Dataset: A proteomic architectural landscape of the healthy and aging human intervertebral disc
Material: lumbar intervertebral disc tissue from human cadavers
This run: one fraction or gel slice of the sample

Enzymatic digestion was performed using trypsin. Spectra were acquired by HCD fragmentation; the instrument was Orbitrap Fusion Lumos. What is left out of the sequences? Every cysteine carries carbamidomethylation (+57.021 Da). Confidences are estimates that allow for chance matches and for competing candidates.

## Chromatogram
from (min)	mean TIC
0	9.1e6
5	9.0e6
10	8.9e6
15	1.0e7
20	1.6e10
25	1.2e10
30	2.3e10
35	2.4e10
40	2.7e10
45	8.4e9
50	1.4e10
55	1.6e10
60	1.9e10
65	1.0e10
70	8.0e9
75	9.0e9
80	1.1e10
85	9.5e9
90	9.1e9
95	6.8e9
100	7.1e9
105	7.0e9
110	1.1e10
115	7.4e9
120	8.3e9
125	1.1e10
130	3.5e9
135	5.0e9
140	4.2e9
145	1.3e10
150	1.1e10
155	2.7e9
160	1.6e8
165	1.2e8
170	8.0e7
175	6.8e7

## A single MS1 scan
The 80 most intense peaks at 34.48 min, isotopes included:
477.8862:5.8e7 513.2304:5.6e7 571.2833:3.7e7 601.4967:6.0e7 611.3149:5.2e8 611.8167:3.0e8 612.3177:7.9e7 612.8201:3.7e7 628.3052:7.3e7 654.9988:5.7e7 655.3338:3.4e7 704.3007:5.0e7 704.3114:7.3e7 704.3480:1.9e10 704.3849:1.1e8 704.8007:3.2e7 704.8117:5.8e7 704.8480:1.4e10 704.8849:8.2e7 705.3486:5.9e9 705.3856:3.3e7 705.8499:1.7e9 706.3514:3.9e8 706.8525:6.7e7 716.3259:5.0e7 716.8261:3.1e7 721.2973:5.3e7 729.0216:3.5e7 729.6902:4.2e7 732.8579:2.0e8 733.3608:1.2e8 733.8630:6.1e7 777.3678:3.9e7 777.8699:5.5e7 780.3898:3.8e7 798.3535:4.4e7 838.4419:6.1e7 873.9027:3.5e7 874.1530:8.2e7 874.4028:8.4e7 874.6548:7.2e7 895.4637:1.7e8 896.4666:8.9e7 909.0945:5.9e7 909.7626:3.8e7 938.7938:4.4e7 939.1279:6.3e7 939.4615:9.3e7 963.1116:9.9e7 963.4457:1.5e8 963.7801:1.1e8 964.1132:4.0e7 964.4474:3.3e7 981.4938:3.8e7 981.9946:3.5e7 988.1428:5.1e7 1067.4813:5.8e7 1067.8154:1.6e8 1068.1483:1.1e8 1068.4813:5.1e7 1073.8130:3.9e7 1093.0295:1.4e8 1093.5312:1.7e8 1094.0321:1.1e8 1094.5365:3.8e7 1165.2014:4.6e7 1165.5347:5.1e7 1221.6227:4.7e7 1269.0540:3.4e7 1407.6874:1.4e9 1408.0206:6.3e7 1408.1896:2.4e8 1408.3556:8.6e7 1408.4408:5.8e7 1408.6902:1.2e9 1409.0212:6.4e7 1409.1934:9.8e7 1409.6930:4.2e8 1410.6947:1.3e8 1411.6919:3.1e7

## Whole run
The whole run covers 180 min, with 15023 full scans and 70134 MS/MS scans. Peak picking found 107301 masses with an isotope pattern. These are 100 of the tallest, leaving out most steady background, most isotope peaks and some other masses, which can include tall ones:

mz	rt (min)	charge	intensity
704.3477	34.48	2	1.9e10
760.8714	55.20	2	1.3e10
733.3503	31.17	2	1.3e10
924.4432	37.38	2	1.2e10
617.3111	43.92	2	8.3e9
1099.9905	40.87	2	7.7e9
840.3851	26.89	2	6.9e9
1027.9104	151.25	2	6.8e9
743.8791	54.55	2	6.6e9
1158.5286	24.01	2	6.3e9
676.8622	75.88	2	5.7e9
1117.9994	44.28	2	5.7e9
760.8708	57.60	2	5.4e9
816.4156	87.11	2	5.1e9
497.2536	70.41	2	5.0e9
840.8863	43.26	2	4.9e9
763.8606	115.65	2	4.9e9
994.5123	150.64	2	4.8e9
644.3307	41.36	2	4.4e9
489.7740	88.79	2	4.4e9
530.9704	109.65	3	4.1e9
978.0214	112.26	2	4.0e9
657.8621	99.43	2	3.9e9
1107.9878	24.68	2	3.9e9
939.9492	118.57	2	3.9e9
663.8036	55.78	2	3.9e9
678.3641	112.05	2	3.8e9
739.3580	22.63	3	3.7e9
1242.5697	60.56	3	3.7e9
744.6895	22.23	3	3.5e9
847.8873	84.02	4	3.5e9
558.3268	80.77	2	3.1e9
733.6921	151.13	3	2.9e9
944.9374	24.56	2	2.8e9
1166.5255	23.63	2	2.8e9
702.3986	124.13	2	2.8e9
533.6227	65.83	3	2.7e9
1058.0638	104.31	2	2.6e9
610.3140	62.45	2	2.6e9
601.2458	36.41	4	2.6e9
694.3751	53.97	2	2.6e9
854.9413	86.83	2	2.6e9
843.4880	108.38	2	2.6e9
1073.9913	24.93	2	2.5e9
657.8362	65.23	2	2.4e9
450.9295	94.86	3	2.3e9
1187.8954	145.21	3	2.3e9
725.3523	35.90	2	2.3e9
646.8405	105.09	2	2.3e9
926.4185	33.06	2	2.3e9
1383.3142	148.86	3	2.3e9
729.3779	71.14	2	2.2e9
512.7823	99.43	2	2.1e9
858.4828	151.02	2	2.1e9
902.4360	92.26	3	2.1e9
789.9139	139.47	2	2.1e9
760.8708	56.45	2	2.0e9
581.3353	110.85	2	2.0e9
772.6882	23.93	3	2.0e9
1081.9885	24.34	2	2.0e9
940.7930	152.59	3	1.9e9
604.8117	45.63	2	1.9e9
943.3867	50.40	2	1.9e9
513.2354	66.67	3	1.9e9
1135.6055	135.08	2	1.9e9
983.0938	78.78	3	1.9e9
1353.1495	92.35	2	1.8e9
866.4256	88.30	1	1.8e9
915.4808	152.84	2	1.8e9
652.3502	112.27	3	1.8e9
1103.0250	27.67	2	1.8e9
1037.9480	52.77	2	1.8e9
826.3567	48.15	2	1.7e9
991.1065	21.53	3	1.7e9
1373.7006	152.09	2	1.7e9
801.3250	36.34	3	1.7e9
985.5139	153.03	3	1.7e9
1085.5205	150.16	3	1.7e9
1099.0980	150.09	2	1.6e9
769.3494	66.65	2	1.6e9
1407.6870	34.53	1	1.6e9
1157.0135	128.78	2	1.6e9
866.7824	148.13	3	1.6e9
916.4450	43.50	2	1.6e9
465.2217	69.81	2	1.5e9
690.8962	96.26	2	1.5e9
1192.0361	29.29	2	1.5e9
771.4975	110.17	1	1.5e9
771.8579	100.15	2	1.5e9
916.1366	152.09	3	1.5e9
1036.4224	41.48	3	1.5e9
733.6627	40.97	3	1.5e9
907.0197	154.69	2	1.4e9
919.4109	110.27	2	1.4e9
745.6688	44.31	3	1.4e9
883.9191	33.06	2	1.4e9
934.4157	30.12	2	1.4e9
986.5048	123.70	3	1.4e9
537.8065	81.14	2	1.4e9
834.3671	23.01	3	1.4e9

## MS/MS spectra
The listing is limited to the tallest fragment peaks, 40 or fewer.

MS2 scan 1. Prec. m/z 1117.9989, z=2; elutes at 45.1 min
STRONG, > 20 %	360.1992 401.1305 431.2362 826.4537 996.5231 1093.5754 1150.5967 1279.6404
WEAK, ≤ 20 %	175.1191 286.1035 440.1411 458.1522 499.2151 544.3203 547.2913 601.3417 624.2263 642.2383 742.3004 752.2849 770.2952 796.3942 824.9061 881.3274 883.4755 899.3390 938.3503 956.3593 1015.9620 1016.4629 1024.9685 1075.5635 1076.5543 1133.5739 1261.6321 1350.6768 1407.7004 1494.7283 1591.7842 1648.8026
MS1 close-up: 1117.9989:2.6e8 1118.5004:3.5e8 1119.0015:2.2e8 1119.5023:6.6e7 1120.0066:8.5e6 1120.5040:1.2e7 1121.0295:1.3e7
Best hit: GEP(ox)GDDGPSGAEGPP(ox)GPQGLAGQR (70%)
Protein: Collagen alpha-1(II) chain (COL2A1, P02458), if the peptide is right
Interpreted peaks: 175.1191 [y1], 286.1035 [int(P(ox)GD)], 360.1992 [y3], 401.1305 [int(P(ox)GDD)], 431.2362 [y4], 458.1522 [int(P(ox)GDDG)], 499.2151 [int(PSGAEG)], 544.3203 [y5], 601.3417 [y6], 796.3942 [y17++], 824.9061 [y18++], 826.4537 [y8], 883.4755 [y9], 938.3503 [b11-H2O], 956.3593 [b11], 996.5231 [y10], 1015.9620 [y22-H2O++], 1016.4629 [y22-NH3++], 1024.9685 [y22++], 1076.5543 [y11-NH3], 1093.5754 [y11], 1133.5739 [y12-NH3], 1150.5967 [y12], 1261.6321 [y13-H2O], 1279.6404 [y13], 1350.6768 [y14], 1407.7004 [y15], 1494.7283 [y16], 1591.7842 [y17], 1648.8026 [y18]

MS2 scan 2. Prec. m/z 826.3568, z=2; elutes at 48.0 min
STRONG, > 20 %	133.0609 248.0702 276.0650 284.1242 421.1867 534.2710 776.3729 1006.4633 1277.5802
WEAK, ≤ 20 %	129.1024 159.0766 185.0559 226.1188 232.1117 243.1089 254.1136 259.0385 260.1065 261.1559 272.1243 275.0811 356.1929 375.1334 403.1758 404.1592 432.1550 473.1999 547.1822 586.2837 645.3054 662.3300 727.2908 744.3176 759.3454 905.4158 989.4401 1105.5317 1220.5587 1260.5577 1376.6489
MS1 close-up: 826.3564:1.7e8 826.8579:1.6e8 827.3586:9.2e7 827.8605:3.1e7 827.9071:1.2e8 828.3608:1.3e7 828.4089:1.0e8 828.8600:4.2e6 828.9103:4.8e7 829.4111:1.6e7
Best hit: DCVGDVTENQICNK (99%)
Protein: Thrombospondin-1 (THBS1, P07996)
Interpreted peaks: 129.1024 [y1-H2O], 232.1117 [int(CV-CO)], 243.1089 [int(NQ)], 248.0702 [a2], 260.1065 [int(CV)], 261.1559 [y2], 272.1243 [int(VGD)], 275.0811 [int(CN)], 276.0650 [b2], 356.1929 [int(NQI)], 375.1334 [b3], 403.1758 [y3-H2O], 404.1592 [y3-NH3], 421.1867 [y3], 432.1550 [b4], 473.1999 [int(TENQ)], 534.2710 [y4], 547.1822 [b5], 645.3054 [y5-NH3], 662.3300 [y5], 759.3454 [y6-NH3], 776.3729 [y6], 905.4158 [y7], 989.4401 [y8-NH3], 1006.4633 [y8], 1105.5317 [y9], 1220.5587 [y10], 1260.5577 [y11-NH3], 1277.5802 [y11], 1376.6489 [y12]

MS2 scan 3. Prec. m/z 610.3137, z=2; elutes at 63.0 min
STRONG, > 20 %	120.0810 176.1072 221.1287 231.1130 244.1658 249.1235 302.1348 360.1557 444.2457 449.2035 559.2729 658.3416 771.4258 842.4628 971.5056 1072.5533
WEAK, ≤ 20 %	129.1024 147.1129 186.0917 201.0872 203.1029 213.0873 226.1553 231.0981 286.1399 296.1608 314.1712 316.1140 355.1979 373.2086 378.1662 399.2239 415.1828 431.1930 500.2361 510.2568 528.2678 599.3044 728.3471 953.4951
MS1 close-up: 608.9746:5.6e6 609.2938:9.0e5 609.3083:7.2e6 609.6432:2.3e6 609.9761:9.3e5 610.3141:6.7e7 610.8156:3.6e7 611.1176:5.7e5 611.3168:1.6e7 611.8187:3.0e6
Best hit: FTEAIVDAEPK (99%)
Protein: Target of Nesh-SH3 (ABI3BP, Q7Z7G0)
Interpreted peaks: 120.0810 [immonium F], 129.1024 [y1-H2O], 147.1129 [y1], 201.0872 [int(EA)], 203.1029 [int(TE-CO)], 213.0873 [int(TE-H2O)], 221.1287 [a2], 226.1553 [y2-H2O], 231.0981 [int(TE)], 231.1130 [b2-H2O], 244.1658 [y2], 249.1235 [b2], 286.1399 [int(VDA)], 296.1608 [int(EAI-H2O)], 302.1348 [int(TEA)], 314.1712 [int(EAI)], 316.1140 [int(DAE)], 355.1979 [y3-H2O], 360.1557 [b3-H2O], 373.2086 [y3], 378.1662 [b3], 399.2239 [int(AIVD)], 415.1828 [int(VDAE)], 431.1930 [b4-H2O], 444.2457 [y4], 449.2035 [b4], 528.2678 [y10-NH3++], 559.2729 [y5], 658.3416 [y6], 771.4258 [y7], 842.4628 [y8], 953.4951 [y9-H2O], 971.5056 [y9], 1072.5533 [y10]

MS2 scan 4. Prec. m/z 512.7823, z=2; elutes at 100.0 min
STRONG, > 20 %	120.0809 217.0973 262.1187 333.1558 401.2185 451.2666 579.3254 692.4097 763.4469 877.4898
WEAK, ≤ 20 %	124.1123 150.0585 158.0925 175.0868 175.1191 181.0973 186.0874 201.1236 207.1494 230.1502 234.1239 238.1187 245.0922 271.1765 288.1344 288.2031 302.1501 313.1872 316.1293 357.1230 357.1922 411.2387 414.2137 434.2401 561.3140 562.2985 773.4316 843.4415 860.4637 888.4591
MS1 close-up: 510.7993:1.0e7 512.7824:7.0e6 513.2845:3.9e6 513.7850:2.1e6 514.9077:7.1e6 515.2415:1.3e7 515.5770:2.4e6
Best hit: FNALQYLR (99%)
Protein: Lumican (LUM, P51884)
Interpreted peaks: 120.0809 [immonium F], 158.0925 [y1-NH3], 175.1191 [y1], 186.0874 [int(NA)], 234.1239 [a2], 245.0922 [b2-NH3], 262.1187 [b2], 271.1765 [y2-NH3], 288.2031 [y2], 313.1872 [int(ALQ)], 316.1293 [b3-NH3], 333.1558 [b3], 434.2401 [y3-NH3], 451.2666 [y3], 561.3140 [y4-H2O], 562.2985 [y4-NH3], 579.3254 [y4], 692.4097 [y5], 763.4469 [y6], 860.4637 [y7-NH3], 877.4898 [y7]

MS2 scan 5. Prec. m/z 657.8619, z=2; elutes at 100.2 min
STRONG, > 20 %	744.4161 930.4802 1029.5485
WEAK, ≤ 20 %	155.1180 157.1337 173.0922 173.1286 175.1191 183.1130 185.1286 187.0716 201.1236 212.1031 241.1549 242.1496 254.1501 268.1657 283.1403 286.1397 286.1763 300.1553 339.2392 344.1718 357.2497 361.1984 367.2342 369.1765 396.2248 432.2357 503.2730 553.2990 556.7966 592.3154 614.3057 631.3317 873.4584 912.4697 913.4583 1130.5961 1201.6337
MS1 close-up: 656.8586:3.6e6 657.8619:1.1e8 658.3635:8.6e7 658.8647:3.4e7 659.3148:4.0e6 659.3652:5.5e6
Best hit: LATVGELQAAWR (99%)
Protein: Versican core protein (VCAN, P13611)
Interpreted peaks: 157.1337 [a2], 173.0922 [int(AT)], 173.1286 [int(TV-CO)], 175.1191 [y1], 183.1130 [int(TV-H2O)], 185.1286 [b2], 187.0716 [int(GE)], 201.1236 [int(TV)], 242.1496 [int(LQ)], 268.1657 [b3-H2O], 286.1397 [int(VGE)], 286.1763 [b3], 300.1553 [int(GEL)], 344.1718 [y2-NH3], 361.1984 [y2], 367.2342 [b4-H2O], 432.2357 [y3], 503.2730 [y4], 553.2990 [b6-H2O], 556.7966 [y10-H2O++], 592.3154 [y11-H2O++], 614.3057 [y5-NH3], 631.3317 [y5], 744.4161 [y6], 873.4584 [y7], 912.4697 [y8-H2O], 913.4583 [y8-NH3], 930.4802 [y8], 1029.5485 [y9], 1130.5961 [y10], 1201.6337 [y11]

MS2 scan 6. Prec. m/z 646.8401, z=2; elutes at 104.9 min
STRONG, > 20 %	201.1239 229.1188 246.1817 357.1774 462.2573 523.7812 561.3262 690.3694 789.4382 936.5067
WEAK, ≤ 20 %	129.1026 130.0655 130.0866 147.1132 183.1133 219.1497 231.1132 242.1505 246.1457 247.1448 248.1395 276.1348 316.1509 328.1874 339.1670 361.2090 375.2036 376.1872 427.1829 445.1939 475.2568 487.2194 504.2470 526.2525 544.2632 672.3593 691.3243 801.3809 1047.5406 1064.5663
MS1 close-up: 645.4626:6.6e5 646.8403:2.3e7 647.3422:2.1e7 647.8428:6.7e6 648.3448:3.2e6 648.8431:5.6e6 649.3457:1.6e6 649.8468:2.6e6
Best hit: DLQFVEVTDVK (99%)
Protein: Fibronectin (FN1, P02751)
Interpreted peaks: 129.1026 [y1-H2O], 130.0866 [y1-NH3], 147.1132 [y1], 201.1239 [a2], 219.1497 [int(FV-CO)], 229.1188 [b2], 242.1505 [int(LQ)], 246.1817 [y2], 247.1448 [int(FV)], 248.1395 [int(QF-CO)], 276.1348 [int(QF)], 316.1509 [int(VTD)], 328.1874 [int(VEV)], 339.1670 [b3-H2O], 357.1774 [b3], 361.2090 [y3], 375.2036 [int(QFV)], 376.1872 [int(FVE)], 445.1939 [int(EVTD)], 462.2573 [y4], 475.2568 [int(FVEV)], 487.2194 [b4-NH3], 504.2470 [b4], 523.7812 [y9-H2O++], 561.3262 [y5], 672.3593 [y6-H2O], 690.3694 [y6], 789.4382 [y7], 936.5067 [y8], 1047.5406 [y9-NH3], 1064.5663 [y9]

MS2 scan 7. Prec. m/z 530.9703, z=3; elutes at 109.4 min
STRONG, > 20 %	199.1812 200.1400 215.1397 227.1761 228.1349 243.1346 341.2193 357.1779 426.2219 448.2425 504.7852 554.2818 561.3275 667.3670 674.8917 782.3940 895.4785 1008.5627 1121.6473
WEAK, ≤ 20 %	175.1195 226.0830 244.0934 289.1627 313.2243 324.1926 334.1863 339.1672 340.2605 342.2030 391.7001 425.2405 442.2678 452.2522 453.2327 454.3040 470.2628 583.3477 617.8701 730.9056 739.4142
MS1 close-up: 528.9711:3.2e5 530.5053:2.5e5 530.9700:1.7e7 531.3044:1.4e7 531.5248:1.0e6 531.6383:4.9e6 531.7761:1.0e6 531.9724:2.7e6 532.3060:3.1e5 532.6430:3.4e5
Best hit: LENLLLLDLQHNR (99%)
Protein: Prolargin (PRELP, P51888)
Interpreted peaks: 175.1195 [y1], 199.1812 [int(LL-CO)], 200.1400 [int(NL-CO)], 215.1397 [a2], 226.0830 [int(EN-H2O)], 227.1761 [int(LL)], 228.1349 [int(NL)], 243.1346 [b2], 244.0934 [int(EN)], 289.1627 [y2], 334.1863 [y5++], 339.1672 [b3-H2O], 340.2605 [int(LLL)], 341.2193 [int(NLL)], 342.2030 [int(LLD)], 357.1779 [b3], 391.7001 [y6++], 426.2219 [y3], 442.2678 [a4], 448.2425 [y7++], 452.2522 [b4-H2O], 453.2327 [b4-NH3], 454.3040 [int(NLLL)], 470.2628 [b4], 504.7852 [y8++], 554.2818 [y4], 561.3275 [y9++], 583.3477 [b5], 617.8701 [y10++], 667.3670 [y5], 674.8917 [y11++], 730.9056 [y12-NH3++], 739.4142 [y12++], 782.3940 [y6], 895.4785 [y7], 1008.5627 [y8], 1121.6473 [y9]

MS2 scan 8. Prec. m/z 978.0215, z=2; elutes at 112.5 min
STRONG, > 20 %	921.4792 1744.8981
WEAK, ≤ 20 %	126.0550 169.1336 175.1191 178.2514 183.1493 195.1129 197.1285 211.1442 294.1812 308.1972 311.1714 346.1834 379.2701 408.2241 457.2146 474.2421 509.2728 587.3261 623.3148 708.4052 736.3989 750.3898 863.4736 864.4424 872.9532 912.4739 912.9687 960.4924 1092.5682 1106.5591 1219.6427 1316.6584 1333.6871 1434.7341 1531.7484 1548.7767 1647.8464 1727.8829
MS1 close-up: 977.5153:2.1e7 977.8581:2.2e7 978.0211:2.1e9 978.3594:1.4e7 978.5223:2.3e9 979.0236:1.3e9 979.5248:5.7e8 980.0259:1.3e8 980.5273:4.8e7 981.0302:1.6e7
Best hit: IPPVNTNLENLYLQGNR (99%)
Protein: Fibromodulin (FMOD, Q06828)
Interpreted peaks: 169.1336 [int(PV-CO)], 175.1191 [y1], 183.1493 [a2], 195.1129 [int(PP)], 197.1285 [int(PV)], 211.1442 [b2], 294.1812 [int(PPV)], 308.1972 [b3], 311.1714 [int(PVN)], 346.1834 [y3], 408.2241 [int(PPVN)], 457.2146 [y4-NH3], 474.2421 [y4], 509.2728 [int(PPVNT)], 587.3261 [y5], 623.3148 [int(PPVNTN)], 708.4052 [a7], 736.3989 [b7], 750.3898 [y6], 863.4736 [y7], 864.4424 [y15-NH3++], 872.9532 [y15++], 912.4739 [y16-H2O++], 912.9687 [y16-NH3++], 921.4792 [y16++], 960.4924 [y8-NH3], 1092.5682 [b10], 1106.5591 [y9], 1219.6427 [y10], 1316.6584 [y11-NH3], 1333.6871 [y11], 1434.7341 [y12], 1531.7484 [y13-NH3], 1548.7767 [y13], 1647.8464 [y14], 1727.8829 [y15-NH3], 1744.8981 [y15]

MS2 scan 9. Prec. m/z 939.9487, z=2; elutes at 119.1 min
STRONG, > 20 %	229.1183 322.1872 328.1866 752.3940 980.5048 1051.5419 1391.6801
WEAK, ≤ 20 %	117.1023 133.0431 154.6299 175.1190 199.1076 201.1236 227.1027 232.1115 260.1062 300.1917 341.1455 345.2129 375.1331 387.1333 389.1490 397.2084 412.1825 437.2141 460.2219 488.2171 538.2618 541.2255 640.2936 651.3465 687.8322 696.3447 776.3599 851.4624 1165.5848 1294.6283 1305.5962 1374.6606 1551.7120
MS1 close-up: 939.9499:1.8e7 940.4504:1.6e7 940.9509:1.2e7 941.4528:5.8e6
Best hit: IDVCPENAEVTLTDFR (99%)
Protein: Cartilage oligomeric matrix protein (COMP, P49747) (or a close relative)
Interpreted peaks: 133.0431 [immonium C(cam)], 175.1190 [y1], 199.1076 [int(PE-CO)], 201.1236 [a2], 227.1027 [int(PE)], 229.1183 [b2], 232.1115 [int(VC-CO)], 260.1062 [int(VC)], 300.1917 [a3], 322.1872 [y2], 328.1866 [b3], 341.1455 [int(PEN)], 375.1331 [int(DVC)], 387.1333 [int(CPE)], 412.1825 [int(PENA)], 437.2141 [y3], 460.2219 [a4], 488.2171 [b4], 538.2618 [y4], 541.2255 [int(PENAE)], 640.2936 [int(PENAEV)], 651.3465 [y5], 687.8322 [y12-NH3++], 696.3447 [y12++], 752.3940 [y6], 776.3599 [y13++], 851.4624 [y7], 980.5048 [y8], 1051.5419 [y9], 1165.5848 [y10], 1294.6283 [y11], 1374.6606 [y12-NH3], 1391.6801 [y12], 1551.7120 [y13]

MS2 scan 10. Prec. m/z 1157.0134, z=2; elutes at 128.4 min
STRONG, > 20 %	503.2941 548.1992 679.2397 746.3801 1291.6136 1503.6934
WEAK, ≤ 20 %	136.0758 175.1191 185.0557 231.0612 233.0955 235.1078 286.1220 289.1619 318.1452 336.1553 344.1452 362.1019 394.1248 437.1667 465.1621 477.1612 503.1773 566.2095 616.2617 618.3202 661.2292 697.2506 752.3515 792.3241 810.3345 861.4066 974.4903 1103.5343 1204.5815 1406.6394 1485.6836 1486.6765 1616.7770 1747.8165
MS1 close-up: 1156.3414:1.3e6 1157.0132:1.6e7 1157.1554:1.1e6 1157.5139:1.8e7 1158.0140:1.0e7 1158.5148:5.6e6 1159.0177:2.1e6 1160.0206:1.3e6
Best hit: N(deam)DYATMLPDSTEIDQDTINR (99%)
Protein: Collagen alpha-2(VI) chain (COL6A2, P12110)
Interpreted peaks: 136.0758 [immonium Y], 175.1191 [y1], 231.0612 [b2], 233.0955 [int(TM)], 235.1078 [int(YA)], 289.1619 [y2], 318.1452 [int(YAT-H2O)], 336.1553 [int(YAT)], 394.1248 [b3], 437.1667 [a4], 465.1621 [b4], 503.2941 [y4], 548.1992 [b5-H2O], 566.2095 [b5], 618.3202 [y5], 679.2397 [b6-H2O], 697.2506 [b6], 746.3801 [y6], 752.3515 [y13++], 792.3241 [b7-H2O], 810.3345 [b7], 861.4066 [y7], 974.4903 [y8], 1103.5343 [y9], 1204.5815 [y10], 1291.6136 [y11], 1406.6394 [y12], 1485.6836 [y13-H2O], 1486.6765 [y13-NH3], 1503.6934 [y13], 1616.7770 [y14], 1747.8165 [y15]

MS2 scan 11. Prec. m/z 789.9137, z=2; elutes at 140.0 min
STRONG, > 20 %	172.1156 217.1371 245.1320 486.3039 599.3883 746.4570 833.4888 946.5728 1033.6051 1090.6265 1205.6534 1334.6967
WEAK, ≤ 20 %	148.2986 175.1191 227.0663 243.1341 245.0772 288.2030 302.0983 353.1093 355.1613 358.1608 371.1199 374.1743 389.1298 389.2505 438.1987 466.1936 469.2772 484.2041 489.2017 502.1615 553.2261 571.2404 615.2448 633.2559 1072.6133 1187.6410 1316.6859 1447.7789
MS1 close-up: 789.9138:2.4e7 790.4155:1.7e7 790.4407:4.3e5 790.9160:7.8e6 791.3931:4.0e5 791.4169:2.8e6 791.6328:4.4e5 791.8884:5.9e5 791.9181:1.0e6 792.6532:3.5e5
Best hit: MIEN(deam)GSLSFLPTLR (99%)
Protein: Biglycan (BGN, P21810)
Interpreted peaks: 175.1191 [y1], 217.1371 [a2], 227.0663 [int(EN(deam)-H2O)], 243.1341 [int(IE)], 245.0772 [int(EN(deam))], 245.1320 [b2], 288.2030 [y2], 302.0983 [int(EN(deam)G)], 358.1608 [int(IEN(deam))], 374.1743 [b3], 389.1298 [int(EN(deam)GS)], 389.2505 [y3], 469.2772 [y4-NH3], 486.3039 [y4], 489.2017 [b4], 599.3883 [y5], 615.2448 [b6-H2O], 633.2559 [b6], 746.4570 [y6], 833.4888 [y7], 946.5728 [y8], 1033.6051 [y9], 1072.6133 [y10-H2O], 1090.6265 [y10], 1187.6410 [y11-H2O], 1205.6534 [y11], 1316.6859 [y12-H2O], 1334.6967 [y12], 1447.7789 [y13]

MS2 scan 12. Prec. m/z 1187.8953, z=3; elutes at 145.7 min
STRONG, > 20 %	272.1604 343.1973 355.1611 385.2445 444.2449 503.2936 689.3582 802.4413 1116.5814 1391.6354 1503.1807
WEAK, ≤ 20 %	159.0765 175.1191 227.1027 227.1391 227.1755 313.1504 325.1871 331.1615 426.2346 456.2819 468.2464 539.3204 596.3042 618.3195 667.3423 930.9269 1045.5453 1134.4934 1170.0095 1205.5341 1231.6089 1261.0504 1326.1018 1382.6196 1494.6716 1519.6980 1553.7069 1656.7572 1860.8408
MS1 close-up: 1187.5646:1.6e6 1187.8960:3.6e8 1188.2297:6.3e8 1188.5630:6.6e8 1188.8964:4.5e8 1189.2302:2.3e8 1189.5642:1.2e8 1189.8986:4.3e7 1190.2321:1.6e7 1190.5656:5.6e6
Best hit: SAIIATPEQLQAAYEDGFHQCDAGWLADQTVR (99%)
Protein: Aggrecan core protein (ACAN, P16112)
Interpreted peaks: 159.0765 [b2], 175.1191 [y1], 227.1027 [int(PE)], 227.1755 [int(II)], 272.1604 [b3], 355.1611 [int(PEQ)], 385.2445 [b4], 456.2819 [b5], 468.2464 [int(PEQL)], 503.2936 [y4], 539.3204 [b6-H2O], 596.3042 [int(PEQLQ)], 618.3195 [y5], 667.3423 [int(PEQLQA)], 689.3582 [y6], 802.4413 [y7], 930.9269 [y16++], 1045.5453 [y9], 1116.5814 [y10], 1134.4934 [y19++], 1170.0095 [y20++], 1205.5341 [y21++], 1231.6089 [y11], 1261.0504 [y22-NH3++], 1326.1018 [y23++], 1391.6354 [y12], 1494.6716 [y26-NH3++], 1503.1807 [y26++], 1519.6980 [y13], 1553.7069 [y27++], 1656.7572 [y14], 1860.8408 [y16]

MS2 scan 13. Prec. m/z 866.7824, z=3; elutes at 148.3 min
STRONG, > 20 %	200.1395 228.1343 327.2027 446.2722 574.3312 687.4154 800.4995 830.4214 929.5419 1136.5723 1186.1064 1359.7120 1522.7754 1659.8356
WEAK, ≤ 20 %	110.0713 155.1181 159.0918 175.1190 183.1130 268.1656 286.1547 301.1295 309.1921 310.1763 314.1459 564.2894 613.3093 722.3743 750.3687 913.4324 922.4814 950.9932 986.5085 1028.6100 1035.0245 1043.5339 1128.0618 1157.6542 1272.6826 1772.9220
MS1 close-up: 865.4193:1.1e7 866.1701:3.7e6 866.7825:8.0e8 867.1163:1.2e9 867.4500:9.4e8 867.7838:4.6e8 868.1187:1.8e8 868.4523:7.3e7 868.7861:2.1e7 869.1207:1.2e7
Best hit: NLVWNAGALHYSDEVEIIQGLTR (99%)
Protein: Collagen alpha-1(VI) chain (COL6A1, P12109)
Interpreted peaks: 110.0713 [immonium H], 159.0918 [immonium W], 175.1190 [y1], 200.1395 [a2], 228.1343 [b2], 286.1547 [int(VW)], 301.1295 [int(WN)], 309.1921 [b3-H2O], 310.1763 [b3-NH3], 314.1459 [int(NAGA)], 327.2027 [b3], 446.2722 [y4], 574.3312 [y5], 687.4154 [y6], 800.4995 [y7], 830.4214 [y14++], 922.4814 [y16++], 929.5419 [y8], 950.9932 [y17++], 986.5085 [y18++], 1028.6100 [y9], 1035.0245 [y19-NH3++], 1043.5339 [y19++], 1128.0618 [y20-NH3++], 1136.5723 [y20++], 1157.6542 [y10], 1186.1064 [y21++], 1272.6826 [y11], 1359.7120 [y12], 1522.7754 [y13], 1659.8356 [y14], 1772.9220 [y15]

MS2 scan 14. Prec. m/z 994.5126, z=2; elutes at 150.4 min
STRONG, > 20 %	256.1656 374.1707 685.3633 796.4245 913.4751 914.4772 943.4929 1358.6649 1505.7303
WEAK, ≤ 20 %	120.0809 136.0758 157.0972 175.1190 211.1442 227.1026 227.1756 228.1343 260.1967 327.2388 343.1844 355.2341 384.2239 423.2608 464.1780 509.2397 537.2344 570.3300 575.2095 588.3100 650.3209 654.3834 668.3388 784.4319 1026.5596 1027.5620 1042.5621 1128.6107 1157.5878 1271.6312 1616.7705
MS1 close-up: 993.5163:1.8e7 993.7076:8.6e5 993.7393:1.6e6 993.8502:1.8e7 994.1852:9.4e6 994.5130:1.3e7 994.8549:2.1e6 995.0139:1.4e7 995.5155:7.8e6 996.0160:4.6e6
Best hit: VGVVQFSNDVFPEFYLK (99%)
Protein: Collagen alpha-3(VI) chain (COL6A3, P12111)
Interpreted peaks: 120.0809 [immonium F], 136.0758 [immonium Y], 157.0972 [b2], 227.1026 [int(PE)], 228.1343 [int(VQ)], 256.1656 [b3], 260.1967 [y2], 327.2388 [a4], 355.2341 [b4], 374.1707 [int(FPE)], 384.2239 [int(GVVQ)], 423.2608 [y3], 464.1780 [int(FSND)], 537.2344 [int(PEFY)], 570.3300 [y4], 650.3209 [int(PEFYL)], 796.4245 [y6], 943.4929 [y7], 1042.5621 [y8], 1157.5878 [y9], 1271.6312 [y10], 1358.6649 [y11], 1505.7303 [y12], 1616.7705 [y13-NH3]
Probably co-isolated: ILLGQEPIGFTAYQGDFTIEVPPSTQR (3+, m/z 993.18): 175.1190 [y1], 227.1756 [b2], 588.3100 [y5], 654.3834 [b6], 685.3633 [y6], 784.4319 [y7], 913.4751 [y8], 1026.5596 [y9]

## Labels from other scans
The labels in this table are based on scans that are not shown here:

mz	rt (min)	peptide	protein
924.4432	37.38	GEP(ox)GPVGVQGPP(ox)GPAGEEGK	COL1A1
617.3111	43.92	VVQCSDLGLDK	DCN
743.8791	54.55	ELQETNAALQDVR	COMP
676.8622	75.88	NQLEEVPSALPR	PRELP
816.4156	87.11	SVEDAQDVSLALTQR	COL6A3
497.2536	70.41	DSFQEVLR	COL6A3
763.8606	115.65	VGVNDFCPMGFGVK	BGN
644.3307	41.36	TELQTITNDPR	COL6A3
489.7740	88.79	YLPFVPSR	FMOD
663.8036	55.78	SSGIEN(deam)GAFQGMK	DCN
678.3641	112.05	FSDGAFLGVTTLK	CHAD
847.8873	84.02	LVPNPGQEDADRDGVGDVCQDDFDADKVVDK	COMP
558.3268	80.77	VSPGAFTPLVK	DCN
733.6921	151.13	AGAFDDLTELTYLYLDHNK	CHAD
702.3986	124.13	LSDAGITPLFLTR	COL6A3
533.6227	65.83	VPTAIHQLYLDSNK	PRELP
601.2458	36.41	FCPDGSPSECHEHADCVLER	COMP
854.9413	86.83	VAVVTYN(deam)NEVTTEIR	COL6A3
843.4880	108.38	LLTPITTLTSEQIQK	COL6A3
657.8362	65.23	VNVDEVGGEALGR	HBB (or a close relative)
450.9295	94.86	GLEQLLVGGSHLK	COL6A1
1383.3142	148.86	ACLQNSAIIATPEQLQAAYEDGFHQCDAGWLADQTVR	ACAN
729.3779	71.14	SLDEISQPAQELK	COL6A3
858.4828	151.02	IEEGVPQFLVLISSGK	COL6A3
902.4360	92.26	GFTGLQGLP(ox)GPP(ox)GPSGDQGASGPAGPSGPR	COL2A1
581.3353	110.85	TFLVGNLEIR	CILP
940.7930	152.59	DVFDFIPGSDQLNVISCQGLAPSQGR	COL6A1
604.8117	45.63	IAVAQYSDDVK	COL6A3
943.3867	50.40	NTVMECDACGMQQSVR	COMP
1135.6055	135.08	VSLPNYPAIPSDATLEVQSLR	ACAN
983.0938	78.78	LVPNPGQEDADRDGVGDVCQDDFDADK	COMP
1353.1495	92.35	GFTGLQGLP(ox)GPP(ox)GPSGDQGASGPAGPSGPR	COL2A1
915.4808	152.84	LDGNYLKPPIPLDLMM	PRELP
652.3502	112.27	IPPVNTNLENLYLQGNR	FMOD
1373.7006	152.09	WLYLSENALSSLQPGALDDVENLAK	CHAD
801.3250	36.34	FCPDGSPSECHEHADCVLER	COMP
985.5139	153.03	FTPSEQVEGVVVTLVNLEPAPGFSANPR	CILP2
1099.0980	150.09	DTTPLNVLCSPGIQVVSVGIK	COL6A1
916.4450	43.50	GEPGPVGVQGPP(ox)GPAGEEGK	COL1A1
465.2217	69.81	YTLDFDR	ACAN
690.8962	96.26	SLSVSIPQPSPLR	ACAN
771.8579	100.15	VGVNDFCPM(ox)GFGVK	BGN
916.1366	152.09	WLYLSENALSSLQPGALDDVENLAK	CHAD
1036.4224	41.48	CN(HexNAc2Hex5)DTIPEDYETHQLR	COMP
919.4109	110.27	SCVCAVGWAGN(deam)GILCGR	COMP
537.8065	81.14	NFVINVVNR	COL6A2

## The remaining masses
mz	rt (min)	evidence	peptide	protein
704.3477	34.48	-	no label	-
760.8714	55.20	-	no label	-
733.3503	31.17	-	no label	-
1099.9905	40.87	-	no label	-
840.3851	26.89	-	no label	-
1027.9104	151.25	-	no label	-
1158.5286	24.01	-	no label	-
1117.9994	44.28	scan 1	GEP(ox)GDDGPSGAEGPP(ox)GPQGLAGQR (uncertain)	COL2A1, if the peptide is right
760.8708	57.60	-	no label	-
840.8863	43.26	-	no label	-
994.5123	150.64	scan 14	VGVVQFSNDVFPEFYLK	COL6A3
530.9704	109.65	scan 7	LENLLLLDLQHNR	PRELP
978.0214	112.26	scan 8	IPPVNTNLENLYLQGNR	FMOD
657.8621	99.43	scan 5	LATVGELQAAWR	VCAN
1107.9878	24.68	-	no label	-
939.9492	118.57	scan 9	IDVCPENAEVTLTDFR	COMP (or a close relative)
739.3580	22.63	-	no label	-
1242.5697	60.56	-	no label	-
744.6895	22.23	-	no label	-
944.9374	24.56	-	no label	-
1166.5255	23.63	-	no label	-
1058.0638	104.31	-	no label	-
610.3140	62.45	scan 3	FTEAIVDAEPK	ABI3BP
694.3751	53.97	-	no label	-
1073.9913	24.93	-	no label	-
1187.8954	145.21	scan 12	SAIIATPEQLQAAYEDGFHQCDAGWLADQTVR	ACAN
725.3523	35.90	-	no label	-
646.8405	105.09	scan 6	DLQFVEVTDVK	FN1
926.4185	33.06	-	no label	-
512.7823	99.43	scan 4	FNALQYLR	LUM
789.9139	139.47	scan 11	MIEN(deam)GSLSFLPTLR	BGN
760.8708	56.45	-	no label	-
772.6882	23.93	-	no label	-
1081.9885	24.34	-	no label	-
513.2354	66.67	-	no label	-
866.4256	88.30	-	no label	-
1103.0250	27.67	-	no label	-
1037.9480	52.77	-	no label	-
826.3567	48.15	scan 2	DCVGDVTENQICNK	THBS1
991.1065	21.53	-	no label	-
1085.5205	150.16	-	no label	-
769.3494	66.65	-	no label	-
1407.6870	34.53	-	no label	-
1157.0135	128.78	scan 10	N(deam)DYATMLPDSTEIDQDTINR	COL6A2
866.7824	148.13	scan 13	NLVWNAGALHYSDEVEIIQGLTR	COL6A1
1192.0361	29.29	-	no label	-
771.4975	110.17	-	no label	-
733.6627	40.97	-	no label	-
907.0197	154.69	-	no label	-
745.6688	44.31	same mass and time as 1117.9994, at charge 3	GEP(ox)GDDGPSGAEGPP(ox)GPQGLAGQR (uncertain)	COL2A1, if the peptide is right
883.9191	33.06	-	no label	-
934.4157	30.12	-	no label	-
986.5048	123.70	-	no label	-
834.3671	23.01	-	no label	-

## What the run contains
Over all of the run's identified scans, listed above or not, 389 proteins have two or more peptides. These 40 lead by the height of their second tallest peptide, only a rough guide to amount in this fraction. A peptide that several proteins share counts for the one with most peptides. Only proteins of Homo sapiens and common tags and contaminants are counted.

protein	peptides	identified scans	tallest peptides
Collagen alpha-1(I) chain (COL1A1, P02452)	33	99	1.2e10 5.5e9 2.3e8
Collagen alpha-3(VI) chain (COL6A3, P12111)	226	789	5.1e9 5.0e9 4.8e9
Prolargin (PRELP, P51888)	68	488	5.7e9 4.1e9 2.7e9
Fibromodulin (FMOD, Q06828)	62	394	4.4e9 4.0e9 3.0e9
Decorin (DCN, P07585)	63	618	8.3e9 3.9e9 3.1e9
Cartilage oligomeric matrix protein (COMP, P49747)	114	550	6.6e9 3.9e9 3.5e9
Chondroadherin (CHAD, O15335)	61	202	3.8e9 2.9e9 1.7e9
Aggrecan core protein (ACAN, P16112)	144	1152	7.4e9 2.3e9 2.3e9
Biglycan (BGN, P21810)	73	681	4.9e9 2.1e9 1.3e9
Collagen alpha-1(II) chain (COL2A1, P02458)	66	212	5.7e9 2.1e9 8.6e8
Clusterin (CLU, P10909)	35	129	3.9e9 2.0e9 3.8e8
Collagen alpha-1(VI) chain (COL6A1, P12109)	115	645	2.3e9 1.9e9 1.6e9
Thrombospondin-1 (THBS1, P07996)	71	212	3.2e9 1.7e9 9.0e8
Collagen alpha-2(VI) chain (COL6A2, P12110)	74	427	1.6e9 1.4e9 7.6e8
Hemoglobin subunit beta (HBB, P68871)	12	41	2.4e9 1.1e9 4.9e8
Lumican (LUM, P51884)	36	190	2.1e9 9.2e8 6.7e8
Cartilage intermediate layer protein 2 (CILP2, Q8IUL8)	53	159	1.7e9 9.0e8 6.6e8
Target of Nesh-SH3 (ABI3BP, Q7Z7G0)	71	327	2.6e9 8.4e8 6.5e8
Fibronectin (FN1, P02751)	99	330	2.3e9 6.9e8 4.1e8
C-type lectin domain family 3 member A (CLEC3A, O75596)	12	29	1.7e9 6.2e8 2.2e8
Mimecan (OGN, P20774)	55	284	1.1e9 6.1e8 5.5e8
Collagen alpha-2(I) chain (COL1A2, P08123)	42	91	1.2e9 6.0e8 5.0e8
Cartilage intermediate layer protein 1 (CILP, O75339)	67	186	2.0e9 5.6e8 4.5e8
Tenascin (TNC, P24821)	83	215	1.1e9 5.3e8 4.4e8
Collagen alpha-2(V) chain (COL5A2, P05997)	13	29	7.3e8 5.1e8 2.6e7
Versican core protein (VCAN, P13611)	49	196	3.9e9 4.8e8 4.0e8
Hyaluronan and proteoglycan link protein 1 (HAPLN1, P10915)	48	192	5.0e8 4.7e8 2.5e8
Lactadherin (MFGE8, Q08431)	30	71	4.5e8 3.7e8 6.3e7
Vimentin (VIM, P08670)	25	52	1.0e9 3.4e8 2.6e8
Alpha-1-antitrypsin (SERPINA1, P01009)	17	41	3.1e8 2.3e8 2.5e7
Collagen alpha-1(XII) chain (COL12A1, Q99715)	96	142	4.5e8 2.0e8 1.9e8
Collagen alpha-2(XI) chain (COL11A2, P13942)	26	48	5.2e8 2.0e8 1.9e8
Annexin A2 (ANXA2, P07355)	18	45	5.0e8 1.9e8 1.2e8
Matrilin-2 (MATN2, O00339)	16	37	2.0e8 1.9e8 7.4e7
Basement membrane-specific heparan sulfate proteoglycan core protein (HSPG2, P98160)	69	107	2.6e8 1.8e8 1.3e8
Collagen alpha-1(XIV) chain (COL14A1, Q05707)	53	90	3.2e8 1.8e8 1.4e8
Sushi repeat-containing protein SRPX2 (SRPX2, O60687)	21	44	2.5e8 1.7e8 9.9e7
Hemoglobin subunit alpha (HBA1, P69905)	13	52	1.4e9 1.6e8 1.4e8
Asporin (ASPN, Q9BXN1)	12	24	2.1e8 1.6e8 1.1e8
Albumin (ALB, P02768)	27	52	2.9e8 1.5e8 7.7e7